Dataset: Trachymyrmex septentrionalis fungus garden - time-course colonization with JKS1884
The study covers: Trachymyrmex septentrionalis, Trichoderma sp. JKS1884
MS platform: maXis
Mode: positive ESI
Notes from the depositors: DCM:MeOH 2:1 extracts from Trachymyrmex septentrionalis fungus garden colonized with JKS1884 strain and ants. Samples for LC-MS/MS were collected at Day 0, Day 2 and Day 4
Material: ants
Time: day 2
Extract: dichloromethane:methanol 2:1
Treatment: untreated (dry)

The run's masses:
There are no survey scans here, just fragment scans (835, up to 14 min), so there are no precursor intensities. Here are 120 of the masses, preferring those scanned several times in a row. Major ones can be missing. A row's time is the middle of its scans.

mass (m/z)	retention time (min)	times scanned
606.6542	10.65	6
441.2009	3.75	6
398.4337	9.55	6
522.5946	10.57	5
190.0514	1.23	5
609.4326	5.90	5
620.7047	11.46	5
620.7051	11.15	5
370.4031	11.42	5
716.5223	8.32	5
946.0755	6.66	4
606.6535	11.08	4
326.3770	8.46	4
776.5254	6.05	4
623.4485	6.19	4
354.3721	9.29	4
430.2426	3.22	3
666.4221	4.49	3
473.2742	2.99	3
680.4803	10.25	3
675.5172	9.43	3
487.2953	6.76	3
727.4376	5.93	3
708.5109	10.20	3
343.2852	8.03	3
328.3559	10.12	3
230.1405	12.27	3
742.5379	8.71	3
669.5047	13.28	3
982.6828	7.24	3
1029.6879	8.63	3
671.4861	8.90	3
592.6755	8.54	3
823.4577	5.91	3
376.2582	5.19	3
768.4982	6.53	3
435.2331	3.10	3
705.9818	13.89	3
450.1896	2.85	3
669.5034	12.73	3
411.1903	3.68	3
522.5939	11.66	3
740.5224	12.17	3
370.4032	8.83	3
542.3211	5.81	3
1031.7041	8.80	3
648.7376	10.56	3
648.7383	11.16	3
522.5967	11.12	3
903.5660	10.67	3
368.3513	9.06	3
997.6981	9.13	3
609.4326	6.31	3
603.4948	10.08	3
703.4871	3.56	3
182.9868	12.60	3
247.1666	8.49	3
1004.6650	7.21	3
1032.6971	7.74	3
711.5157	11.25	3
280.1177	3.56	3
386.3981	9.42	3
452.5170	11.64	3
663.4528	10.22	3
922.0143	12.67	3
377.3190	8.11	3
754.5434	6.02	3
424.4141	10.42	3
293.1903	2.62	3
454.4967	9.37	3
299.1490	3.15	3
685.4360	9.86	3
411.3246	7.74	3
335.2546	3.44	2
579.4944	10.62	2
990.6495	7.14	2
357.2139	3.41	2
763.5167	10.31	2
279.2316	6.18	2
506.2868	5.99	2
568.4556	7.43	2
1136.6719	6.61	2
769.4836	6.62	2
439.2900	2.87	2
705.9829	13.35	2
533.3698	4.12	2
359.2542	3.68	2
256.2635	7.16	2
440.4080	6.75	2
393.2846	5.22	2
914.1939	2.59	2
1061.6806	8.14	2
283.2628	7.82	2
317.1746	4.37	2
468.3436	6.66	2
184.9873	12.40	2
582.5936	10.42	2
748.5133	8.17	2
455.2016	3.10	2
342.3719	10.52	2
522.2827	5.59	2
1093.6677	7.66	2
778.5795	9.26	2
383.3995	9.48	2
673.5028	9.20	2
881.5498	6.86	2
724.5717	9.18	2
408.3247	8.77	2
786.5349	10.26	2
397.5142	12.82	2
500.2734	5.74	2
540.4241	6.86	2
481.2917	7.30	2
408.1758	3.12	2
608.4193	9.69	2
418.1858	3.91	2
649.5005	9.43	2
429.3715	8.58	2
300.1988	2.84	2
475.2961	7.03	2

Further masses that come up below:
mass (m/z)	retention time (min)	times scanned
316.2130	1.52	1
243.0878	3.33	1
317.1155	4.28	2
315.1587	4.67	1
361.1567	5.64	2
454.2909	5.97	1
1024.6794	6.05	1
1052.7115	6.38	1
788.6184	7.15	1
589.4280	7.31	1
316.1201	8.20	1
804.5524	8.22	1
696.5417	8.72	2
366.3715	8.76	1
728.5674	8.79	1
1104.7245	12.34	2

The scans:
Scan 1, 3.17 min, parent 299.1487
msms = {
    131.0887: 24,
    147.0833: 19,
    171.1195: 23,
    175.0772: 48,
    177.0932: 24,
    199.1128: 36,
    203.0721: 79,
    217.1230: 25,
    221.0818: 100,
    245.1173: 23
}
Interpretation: Level 2: Hydroheptilidic-acid | C15H22O6 | [M+H]+ | CC(C)C1CCC2(O)COC(=O)C2C1C=C(CO)C(=O)O.
Peak formulas, by exact mass:
  199.1128 = C14H15O+
  203.0721 = C12H11O3+
  217.1230 = C14H17O2+
  221.0818 = C12H13O4+
  245.1173 = C15H17O3+ (3 H2O lost)

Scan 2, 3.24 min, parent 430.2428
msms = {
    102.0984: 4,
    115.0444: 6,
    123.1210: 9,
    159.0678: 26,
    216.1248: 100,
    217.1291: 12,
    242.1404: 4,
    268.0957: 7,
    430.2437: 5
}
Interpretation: Likely COC(=O)CCC(=O)OCCN1C(C)(C)CC(OC(=O)CCC(=O)OC)CC1(C)C (C21H35NO8, [M+H]+). Estimated probability 0.77.
Peak formulas, by exact mass:
  159.0678 = C10H9NO+•
  216.1248 = C10H18NO4+
  242.1404 = C12H20NO4+ (C9H16O4 lost)
  430.2437 = precursor
Ranked candidates for C21H35NO8 [M+H]+:
  COC(=O)CCC(=O)OCCN1C(C)(C)CC(OC(=O)CCC(=O)OC)CC1(C)C, p=77%
  something else, p=23%

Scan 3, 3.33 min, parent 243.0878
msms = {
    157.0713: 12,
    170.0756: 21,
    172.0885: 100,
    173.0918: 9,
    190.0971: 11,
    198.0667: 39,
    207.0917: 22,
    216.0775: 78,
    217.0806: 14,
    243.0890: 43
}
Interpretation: Likely lumichrome, Cc1cc2nc3[nH]c(=O)[nH]c(=O)c3nc2cc1C (C12H10N4O2, [M+H]+). Estimated probability 0.84. Likely class: Pteridines and derivatives.
Peak formulas, by exact mass:
  172.0885 = C10H10N3+ (C2HNO2 lost)
  198.0667 = C11H8N3O+ (CH3NO lost)
  216.0775 = C11H10N3O2+ (HCN lost)
  243.0890 = precursor
Ranked candidates for C12H10N4O2 [M+H]+:
  lumichrome, Cc1cc2nc3[nH]c(=O)[nH]c(=O)c3nc2cc1C, p=84%
  something else, p=16%

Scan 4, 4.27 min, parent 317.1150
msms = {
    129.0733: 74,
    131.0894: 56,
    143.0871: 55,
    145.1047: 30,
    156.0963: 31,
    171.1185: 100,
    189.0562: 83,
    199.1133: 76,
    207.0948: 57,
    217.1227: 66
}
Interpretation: Tentatively Heptelidic acid chlorohydrin, CC(C)C1CCC(O)(CCl)C2C(=O)OCC(C(=O)O)=CC12 (C15H21ClO5, [M+H]+).

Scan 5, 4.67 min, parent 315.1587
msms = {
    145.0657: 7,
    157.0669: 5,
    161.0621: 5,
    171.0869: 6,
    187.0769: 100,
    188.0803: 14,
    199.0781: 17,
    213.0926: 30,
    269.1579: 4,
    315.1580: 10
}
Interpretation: Tentatively CC(=O)c1ccc2c(c1)C(=O)CC1C(C)(C(=O)O)CCCC21C (C19H22O4, [M+H]+). Estimated probability 0.60.
Peak formulas, by exact mass:
  145.0657 = C10H9O+ (C9H14O3 lost)
  187.0769 = C12H11O2+ (C7H12O2 lost)
  213.0926 = C14H13O2+ (C5H10O2 lost)
  315.1580 = precursor
Ranked candidates for C19H22O4 [M+H]+:
  CC(=O)c1ccc2c(c1)C(=O)CC1C(C)(C(=O)O)CCCC21C, p=60%
  something else, p=40%

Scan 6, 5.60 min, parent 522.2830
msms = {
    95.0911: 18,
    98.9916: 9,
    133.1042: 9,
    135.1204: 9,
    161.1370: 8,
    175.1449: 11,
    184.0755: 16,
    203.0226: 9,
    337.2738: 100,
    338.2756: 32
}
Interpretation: Likely the lipid LPS 18:2 (C24H44NO9P, [M+H]+). Estimated probability 0.75.
Peak formulas, by exact mass:
  337.2738 = C21H37O3+ (C3H8NO6P lost)

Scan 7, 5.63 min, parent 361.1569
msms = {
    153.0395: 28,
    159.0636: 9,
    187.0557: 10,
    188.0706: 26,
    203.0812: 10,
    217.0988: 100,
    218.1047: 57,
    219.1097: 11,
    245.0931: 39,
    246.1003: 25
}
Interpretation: [M+H]+ of C19H24N2O3S. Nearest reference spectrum Fusaperazine E, C(C=C(C)C)Oc1ccc(C=C2C(=O)N(C)C(SC)C(=O)N2C)cc1; the fit is partial, so an isomer is as likely.
Peak formulas, by exact mass:
  188.0706 = C11H10NO2+ (C8H15NOS lost)
  217.0988 = C12H13N2O2+ (C7H12OS lost)
  218.1047 = C12H14N2O2+•
  245.0931 = C13H13N2O3+ (C6H12S lost)
  246.1003 = C13H14N2O3+•

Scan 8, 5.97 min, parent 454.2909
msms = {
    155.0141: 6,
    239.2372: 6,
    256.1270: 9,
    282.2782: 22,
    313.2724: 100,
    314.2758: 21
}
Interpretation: [M+H]+ of LPE 16:0, C21H44NO7P (rule-based lipid annotation).
Peak formulas, by exact mass:
  239.2372 = C16H31O+

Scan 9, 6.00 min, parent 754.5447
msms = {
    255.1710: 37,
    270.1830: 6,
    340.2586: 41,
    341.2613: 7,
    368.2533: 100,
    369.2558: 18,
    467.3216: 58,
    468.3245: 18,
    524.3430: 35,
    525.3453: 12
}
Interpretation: Tentatively Hypocrin NPDG C, CCCCCCCC(=O)NC(C)(C)C(=O)NCC(=O)NC(CC(C)C)C(=O)NC(C)(C)C(=O)NCC(=O)NC(C(=O)NC(CO)CC(C)C)C(C)CC or a related isomer (C38H71N7O8, [M+H]+). Estimated probability 0.52. Likely class: Polypeptides.
Peak formulas, by exact mass:
  255.1710 = C13H23N2O3+
  270.1830 = C13H24N3O3+
  340.2586 = C13H34N5O5+
  368.2533 = C14H34N5O6+
  467.3216 = C19H43N6O7+
  524.3430 = C21H46N7O8+

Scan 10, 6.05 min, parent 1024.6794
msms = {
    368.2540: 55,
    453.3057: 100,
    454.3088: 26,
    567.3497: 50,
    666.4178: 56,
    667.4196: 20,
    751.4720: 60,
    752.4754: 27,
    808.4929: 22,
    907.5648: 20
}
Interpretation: Likely Hypocrin NPDG D, CCCCCCCC(=O)NC(C)(C)C(=O)NCC(=O)NC(C(=O)NC(C)(C)C(=O)NCC(=O)NCC(=O)NC(C(=O)NC(C)(C)C(=O)NCC(=O)NC(C(=O)NC(CO)CC(C)C)C(C)C)C(C)C)C(C)C or a close isomer (C49H89N11O12, [M+H]+). Estimated probability 0.75.
Peak formulas, by exact mass:
  907.5648 = C43H75N10O11+ (C6H15NO lost)

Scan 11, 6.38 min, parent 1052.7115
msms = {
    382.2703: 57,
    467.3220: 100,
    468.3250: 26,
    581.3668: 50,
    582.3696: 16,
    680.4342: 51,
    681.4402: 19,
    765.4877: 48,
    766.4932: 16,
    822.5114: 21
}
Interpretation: Tentatively CCCCCCCC(=O)NC(C)(CC)C(=O)NCC(=O)NC(C(=O)NC(C)(C)C(=O)NCC(=O)NCC(=O)NC(C(=O)NC(C)(C)C(=O)NCC(=O)NC(C(=O)NC(CO)CC(C)C)C(C)CC)C(C)C)C(C)C or a related isomer (C51H93N11O12, [M+H]+). Estimated probability 0.52.
Ranked candidates for C51H93N11O12 [M+H]+:
  CCCCCCCC(=O)NC(C)(CC)C(=O)NCC(=O)NC(C(=O)NC(C)(C)C(=O)NCC(=O)NCC(=O)NC(C(=O)NC(C)(C)C(=O)NCC(=O)NC(C(=O)NC(CO)CC(C)C)C(C)CC)C(C)C)C(C)C, p=31%
  Hypocrin NPDG G, CCCCCCCC(=O)NC(C)(C)C(=O)NCC(=O)NC(CC(C)C)C(=O)NC(C)(C)C(=O)NCC(=O)NCC(=O)NC(C(=O)NC(C)(C)C(=O)NCC(=O)NC(C(=O)NC(CO)CC(C)C)C(C)CC)C(C)C, p=4%
  something else, p=65%

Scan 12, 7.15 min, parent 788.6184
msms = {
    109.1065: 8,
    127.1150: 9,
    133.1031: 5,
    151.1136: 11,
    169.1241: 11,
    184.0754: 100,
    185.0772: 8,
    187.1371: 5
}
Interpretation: Fragments are those of a phosphatidylcholine. Mass fits PC 36:1, C44H86NO8P, as [M+H]+. Only the total of carbons and double bonds is known.
Peak formulas, by exact mass:
  151.1136 = C10H15O+
  169.1241 = C10H17O2+

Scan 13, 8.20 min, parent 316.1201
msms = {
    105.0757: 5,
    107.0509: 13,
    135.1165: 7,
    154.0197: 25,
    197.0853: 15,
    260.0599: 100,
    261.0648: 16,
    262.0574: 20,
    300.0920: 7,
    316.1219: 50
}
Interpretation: Likely Bumetrizole, Cc1cc(-n2nc3ccc(Cl)cc3n2)c(O)c(C(C)(C)C)c1 (C17H18ClN3O, [M+H]+). Estimated probability 0.86.
Peak formulas, by exact mass:
  135.1165 = C10H15+ (C7H4ClN3O lost)
  154.0197 = C8H7ClO+•
  197.0853 = C10H14ClN2+ (C7H5NO lost)
  260.0599 = C13H11ClN3O+ from *c1cc(C)cc(-n2nc3ccc(Cl)cc3n2)c1O
  300.0920 = C16H15ClN3O+ (CH4 lost)
  316.1219 = precursor
Ranked candidates for C17H18ClN3O [M+H]+:
  Bumetrizole, Cc1cc(-n2nc3ccc(Cl)cc3n2)c(O)c(C(C)(C)C)c1, p=86%
  something else, p=14%

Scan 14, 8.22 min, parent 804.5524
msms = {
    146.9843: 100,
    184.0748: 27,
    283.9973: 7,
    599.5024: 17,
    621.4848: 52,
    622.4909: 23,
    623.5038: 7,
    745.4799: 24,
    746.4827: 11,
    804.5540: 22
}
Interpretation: Tentatively the lipid PC 36:4 (C44H80NO8P, [M+Na]+). Estimated probability 0.59.
Peak formulas, by exact mass:
  146.9843 = C4H4O4P+
  745.4799 = C41H71NaO8P+ (C3H9N lost)
  804.5540 = precursor

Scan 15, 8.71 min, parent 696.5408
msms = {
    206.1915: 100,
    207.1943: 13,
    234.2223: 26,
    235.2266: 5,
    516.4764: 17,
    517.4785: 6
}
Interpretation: Tentatively the lipid HexCer 34:3;O2 (C40H73NO8, [M+H]+). Estimated probability 0.60.
Peak formulas, by exact mass:
  206.1915 = C14H24N+
  234.2223 = C16H28N+

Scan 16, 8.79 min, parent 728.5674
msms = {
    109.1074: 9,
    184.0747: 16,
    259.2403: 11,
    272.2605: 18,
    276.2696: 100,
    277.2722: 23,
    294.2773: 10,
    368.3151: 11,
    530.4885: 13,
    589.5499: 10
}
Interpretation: Lipid HexCer 35:2;O3 (C41H77NO9, [M+H]+); chains and positions are not fixed. Estimated probability 0.91.
Peak formulas, by exact mass:
  272.2605 = C16H34NO2+
  276.2696 = C19H34N+
  530.4885 = C39H62+•
  589.5499 = C38H71NO3+•

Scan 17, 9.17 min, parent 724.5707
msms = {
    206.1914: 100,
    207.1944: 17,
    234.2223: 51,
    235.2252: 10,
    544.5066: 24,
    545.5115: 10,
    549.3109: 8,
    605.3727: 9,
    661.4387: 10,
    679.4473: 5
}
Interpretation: Tentatively the lipid HexCer 36:3;O2 (C42H77NO8, [M+H]+). Estimated probability 0.65.
Peak formulas, by exact mass:
  206.1914 = C14H24N+
  234.2223 = C16H28N+

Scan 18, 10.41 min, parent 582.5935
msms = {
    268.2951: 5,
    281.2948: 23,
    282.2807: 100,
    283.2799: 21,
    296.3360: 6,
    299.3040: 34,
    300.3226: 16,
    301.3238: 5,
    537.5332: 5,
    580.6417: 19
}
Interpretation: Tentatively N-[2-(hexadecanoylamino)ethyl]octadecanamide, CCCCCCCCCCCCCCCCCC(=O)NCCNC(=O)CCCCCCCCCCCCCCC or a related isomer (C36H72N2O2, [M+NH4]+). This scan alone may not settle the call. Estimated probability 0.66.
Peak formulas, by exact mass:
  281.2948 = C18H37N2+
  282.2807 = C18H36NO+

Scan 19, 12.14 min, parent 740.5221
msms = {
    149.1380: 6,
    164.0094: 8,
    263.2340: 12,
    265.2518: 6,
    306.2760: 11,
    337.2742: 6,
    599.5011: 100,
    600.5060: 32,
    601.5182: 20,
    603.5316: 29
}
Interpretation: [M+H]+ of PE 36:4, C41H74NO8P (rule-based lipid annotation).
Peak formulas, by exact mass:
  337.2742 = C21H37O3+
  601.5182 = C39H69O4+ (C2H6NO4P lost)

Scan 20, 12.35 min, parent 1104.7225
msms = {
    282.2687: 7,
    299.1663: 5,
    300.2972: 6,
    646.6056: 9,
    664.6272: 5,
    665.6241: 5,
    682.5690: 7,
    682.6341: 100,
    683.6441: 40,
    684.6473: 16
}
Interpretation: Tentatively MIPC-D (C24), CCCCCCCCCCCCCCCCCCCCCC(O)C(O)C(=O)NC(COP(=O)(O)OC1C(O)C(O)C(O)C(O)C1OC1OC(CO)C(O)C(O)C1O)C(O)C(O)CCCCCCCCCCCCCC or a related isomer (C54H106NO19P, [M+H]+). Estimated probability 0.52.
Peak formulas, by exact mass:
  299.1663 = C19H23O3+
  664.6272 = C42H82NO4+
Ranked candidates for C54H106NO19P [M+H]+:
  MIPC-D (C24), CCCCCCCCCCCCCCCCCCCCCC(O)C(O)C(=O)NC(COP(=O)(O)OC1C(O)C(O)C(O)C(O)C1OC1OC(CO)C(O)C(O)C1O)C(O)C(O)CCCCCCCCCCCCCC, p=10%
  something else, p=90%

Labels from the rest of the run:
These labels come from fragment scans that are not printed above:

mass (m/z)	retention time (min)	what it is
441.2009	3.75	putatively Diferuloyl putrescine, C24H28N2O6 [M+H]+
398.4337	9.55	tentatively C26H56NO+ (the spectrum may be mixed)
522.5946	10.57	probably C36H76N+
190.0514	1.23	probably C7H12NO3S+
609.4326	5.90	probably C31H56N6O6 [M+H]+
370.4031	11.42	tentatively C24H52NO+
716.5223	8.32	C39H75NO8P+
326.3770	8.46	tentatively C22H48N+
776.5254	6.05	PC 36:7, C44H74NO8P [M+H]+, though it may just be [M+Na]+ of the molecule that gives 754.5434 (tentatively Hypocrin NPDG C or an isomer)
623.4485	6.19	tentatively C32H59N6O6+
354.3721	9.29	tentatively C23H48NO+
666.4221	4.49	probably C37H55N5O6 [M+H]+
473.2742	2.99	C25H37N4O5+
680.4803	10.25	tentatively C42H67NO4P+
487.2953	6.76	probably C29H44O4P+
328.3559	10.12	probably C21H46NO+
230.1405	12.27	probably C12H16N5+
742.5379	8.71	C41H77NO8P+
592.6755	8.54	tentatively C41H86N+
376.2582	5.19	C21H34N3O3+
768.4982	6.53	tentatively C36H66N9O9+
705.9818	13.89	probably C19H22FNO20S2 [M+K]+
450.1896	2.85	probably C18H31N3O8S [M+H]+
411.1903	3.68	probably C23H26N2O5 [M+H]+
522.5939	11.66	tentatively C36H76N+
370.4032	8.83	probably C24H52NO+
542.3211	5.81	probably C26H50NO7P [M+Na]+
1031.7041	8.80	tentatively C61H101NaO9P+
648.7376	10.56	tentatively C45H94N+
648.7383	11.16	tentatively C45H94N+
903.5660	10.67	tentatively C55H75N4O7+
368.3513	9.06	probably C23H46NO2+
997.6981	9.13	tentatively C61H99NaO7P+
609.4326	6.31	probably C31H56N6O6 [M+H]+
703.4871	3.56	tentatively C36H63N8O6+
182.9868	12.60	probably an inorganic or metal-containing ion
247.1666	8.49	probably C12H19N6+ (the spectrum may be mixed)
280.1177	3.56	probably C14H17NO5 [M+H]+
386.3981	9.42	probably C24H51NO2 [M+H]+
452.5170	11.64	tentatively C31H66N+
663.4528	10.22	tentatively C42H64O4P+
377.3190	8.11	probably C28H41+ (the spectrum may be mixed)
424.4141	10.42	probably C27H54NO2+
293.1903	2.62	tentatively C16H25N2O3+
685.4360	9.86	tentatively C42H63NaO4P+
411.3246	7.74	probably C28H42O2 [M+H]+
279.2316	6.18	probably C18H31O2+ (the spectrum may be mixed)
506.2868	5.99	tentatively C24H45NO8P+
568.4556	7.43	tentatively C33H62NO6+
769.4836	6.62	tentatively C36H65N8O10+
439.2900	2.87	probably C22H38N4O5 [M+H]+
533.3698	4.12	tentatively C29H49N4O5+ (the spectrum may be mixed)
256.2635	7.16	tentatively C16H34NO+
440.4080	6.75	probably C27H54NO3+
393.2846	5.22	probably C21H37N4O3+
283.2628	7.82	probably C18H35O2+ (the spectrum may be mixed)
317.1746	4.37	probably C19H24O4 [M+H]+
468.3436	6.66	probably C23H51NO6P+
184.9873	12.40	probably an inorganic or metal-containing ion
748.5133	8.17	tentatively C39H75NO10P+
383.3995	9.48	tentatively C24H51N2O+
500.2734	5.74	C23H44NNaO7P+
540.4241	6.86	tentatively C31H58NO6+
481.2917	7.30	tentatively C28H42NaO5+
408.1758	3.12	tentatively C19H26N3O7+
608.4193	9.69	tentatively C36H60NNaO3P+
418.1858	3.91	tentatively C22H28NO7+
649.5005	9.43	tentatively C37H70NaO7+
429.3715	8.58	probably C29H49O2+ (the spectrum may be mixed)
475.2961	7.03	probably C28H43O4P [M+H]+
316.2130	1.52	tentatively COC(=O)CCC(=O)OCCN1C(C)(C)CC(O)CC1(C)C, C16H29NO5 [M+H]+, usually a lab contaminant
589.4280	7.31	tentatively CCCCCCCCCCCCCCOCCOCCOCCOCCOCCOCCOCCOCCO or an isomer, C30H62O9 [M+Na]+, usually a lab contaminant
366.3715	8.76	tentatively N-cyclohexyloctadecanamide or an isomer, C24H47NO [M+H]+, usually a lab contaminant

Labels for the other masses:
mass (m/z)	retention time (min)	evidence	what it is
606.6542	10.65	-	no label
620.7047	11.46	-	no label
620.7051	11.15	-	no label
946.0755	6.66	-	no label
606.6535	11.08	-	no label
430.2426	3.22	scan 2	likely COC(=O)CCC(=O)OCCN1C(C)(C)CC(OC(=O)CCC(=O)OC)CC1(C)C, C21H35NO8 [M+H]+, usually a lab contaminant
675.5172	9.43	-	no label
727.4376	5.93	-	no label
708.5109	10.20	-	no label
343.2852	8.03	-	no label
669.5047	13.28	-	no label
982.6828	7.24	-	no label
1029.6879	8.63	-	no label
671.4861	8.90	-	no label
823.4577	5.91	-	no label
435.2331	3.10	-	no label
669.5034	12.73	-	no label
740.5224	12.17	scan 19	PE 36:4, C41H74NO8P [M+H]+
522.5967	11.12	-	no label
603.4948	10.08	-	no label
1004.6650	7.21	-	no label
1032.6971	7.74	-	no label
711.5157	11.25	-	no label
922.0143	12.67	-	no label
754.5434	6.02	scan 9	tentatively Hypocrin NPDG C or an isomer, C38H71N7O8 [M+H]+
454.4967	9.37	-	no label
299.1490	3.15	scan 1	putatively Hydroheptilidic-acid, C15H22O6 [M+H]+
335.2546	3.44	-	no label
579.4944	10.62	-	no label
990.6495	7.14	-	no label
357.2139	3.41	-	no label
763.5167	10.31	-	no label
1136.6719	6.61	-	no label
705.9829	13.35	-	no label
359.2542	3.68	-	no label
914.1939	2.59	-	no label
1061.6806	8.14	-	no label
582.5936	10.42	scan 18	tentatively N-[2-(hexadecanoylamino)ethyl]octadecanamide or an isomer, C36H72N2O2 [M+NH4]+, usually a lab contaminant
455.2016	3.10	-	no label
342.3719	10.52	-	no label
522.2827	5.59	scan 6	likely LPS 18:2, C24H44NO9P [M+H]+
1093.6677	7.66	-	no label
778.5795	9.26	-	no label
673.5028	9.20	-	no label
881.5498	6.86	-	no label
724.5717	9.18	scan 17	tentatively HexCer 36:3;O2, C42H77NO8 [M+H]+
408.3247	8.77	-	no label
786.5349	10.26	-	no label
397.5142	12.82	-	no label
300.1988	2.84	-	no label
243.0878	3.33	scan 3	likely lumichrome, C12H10N4O2 [M+H]+
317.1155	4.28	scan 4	tentatively Heptelidic acid chlorohydrin, C15H21ClO5 [M+H]+
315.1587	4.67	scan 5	tentatively CC(=O)c1ccc2c(c1)C(=O)CC1C(C)(C(=O)O)CCCC21C, C19H22O4 [M+H]+
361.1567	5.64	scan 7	tentatively Fusaperazine E or an isomer, C19H24N2O3S [M+H]+
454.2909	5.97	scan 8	LPE 16:0, C21H44NO7P [M+H]+
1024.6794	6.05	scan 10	likely Hypocrin NPDG D or an isomer, C49H89N11O12 [M+H]+
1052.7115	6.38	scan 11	tentatively CCCCCCCC(=O)NC(C)(CC)C(=O)NCC(=O)NC(C(=O)NC(C)(C)C(=O)NCC(=O)NCC(=O)NC(C(=O)NC(C)(C)C(=O)NCC(=O)NC(C(=O)NC(CO)CC(C)C)C(C)CC)C(C)C)C(C)C or an isomer, C51H93N11O12 [M+H]+
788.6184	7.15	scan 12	PC 36:1, C44H86NO8P [M+H]+
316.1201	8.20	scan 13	likely Bumetrizole, C17H18ClN3O [M+H]+, usually a lab contaminant
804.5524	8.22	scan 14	tentatively PC 36:4, C44H80NO8P [M+Na]+
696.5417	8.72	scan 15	tentatively HexCer 34:3;O2, C40H73NO8 [M+H]+
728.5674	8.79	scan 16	HexCer 35:2;O3, C41H77NO9 [M+H]+
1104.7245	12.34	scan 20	tentatively MIPC-D (C24) or an isomer, C54H106NO19P [M+H]+

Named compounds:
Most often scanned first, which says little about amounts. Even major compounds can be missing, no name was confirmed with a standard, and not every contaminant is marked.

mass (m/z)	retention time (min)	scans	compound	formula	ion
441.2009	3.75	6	putatively Diferuloyl putrescine	C24H28N2O6	[M+H]+
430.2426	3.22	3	likely COC(=O)CCC(=O)OCCN1C(C)(C)CC(OC(=O)CCC(=O)OC)CC1(C)C, usually a lab contaminant	C21H35NO8	[M+H]+
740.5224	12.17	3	PE 36:4	C41H74NO8P	[M+H]+
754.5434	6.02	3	tentatively Hypocrin NPDG C or an isomer	C38H71N7O8	[M+H]+
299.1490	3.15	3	putatively Hydroheptilidic-acid	C15H22O6	[M+H]+
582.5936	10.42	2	tentatively N-[2-(hexadecanoylamino)ethyl]octadecanamide or an isomer, usually a lab contaminant	C36H72N2O2	[M+NH4]+
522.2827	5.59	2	likely LPS 18:2	C24H44NO9P	[M+H]+
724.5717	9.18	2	tentatively HexCer 36:3;O2	C42H77NO8	[M+H]+
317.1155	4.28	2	tentatively Heptelidic acid chlorohydrin	C15H21ClO5	[M+H]+
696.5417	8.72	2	tentatively HexCer 34:3;O2	C40H73NO8	[M+H]+
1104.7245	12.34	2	tentatively MIPC-D (C24) or an isomer	C54H106NO19P	[M+H]+
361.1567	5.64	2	tentatively Fusaperazine E or an isomer	C19H24N2O3S	[M+H]+
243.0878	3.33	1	likely lumichrome	C12H10N4O2	[M+H]+
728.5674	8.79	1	HexCer 35:2;O3	C41H77NO9	[M+H]+
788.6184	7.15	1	PC 36:1	C44H86NO8P	[M+H]+
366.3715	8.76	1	tentatively N-cyclohexyloctadecanamide or an isomer, usually a lab contaminant	C24H47NO	[M+H]+
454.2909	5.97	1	LPE 16:0	C21H44NO7P	[M+H]+
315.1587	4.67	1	tentatively CC(=O)c1ccc2c(c1)C(=O)CC1C(C)(C(=O)O)CCCC21C	C19H22O4	[M+H]+
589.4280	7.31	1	tentatively CCCCCCCCCCCCCCOCCOCCOCCOCCOCCOCCOCCOCCO or an isomer, usually a lab contaminant	C30H62O9	[M+Na]+
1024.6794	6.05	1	likely Hypocrin NPDG D or an isomer	C49H89N11O12	[M+H]+
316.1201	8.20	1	likely Bumetrizole, usually a lab contaminant	C17H18ClN3O	[M+H]+
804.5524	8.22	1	tentatively PC 36:4	C44H80NO8P	[M+Na]+
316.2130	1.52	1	tentatively COC(=O)CCC(=O)OCCN1C(C)(C)CC(O)CC1(C)C, usually a lab contaminant	C16H29NO5	[M+H]+
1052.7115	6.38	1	tentatively CCCCCCCC(=O)NC(C)(CC)C(=O)NCC(=O)NC(C(=O)NC(C)(C)C(=O)NCC(=O)NCC(=O)NC(C(=O)NC(C)(C)C(=O)NCC(=O)NC(C(=O)NC(CO)CC(C)C)C(C)CC)C(C)C)C(C)C or an isomer	C51H93N11O12	[M+H]+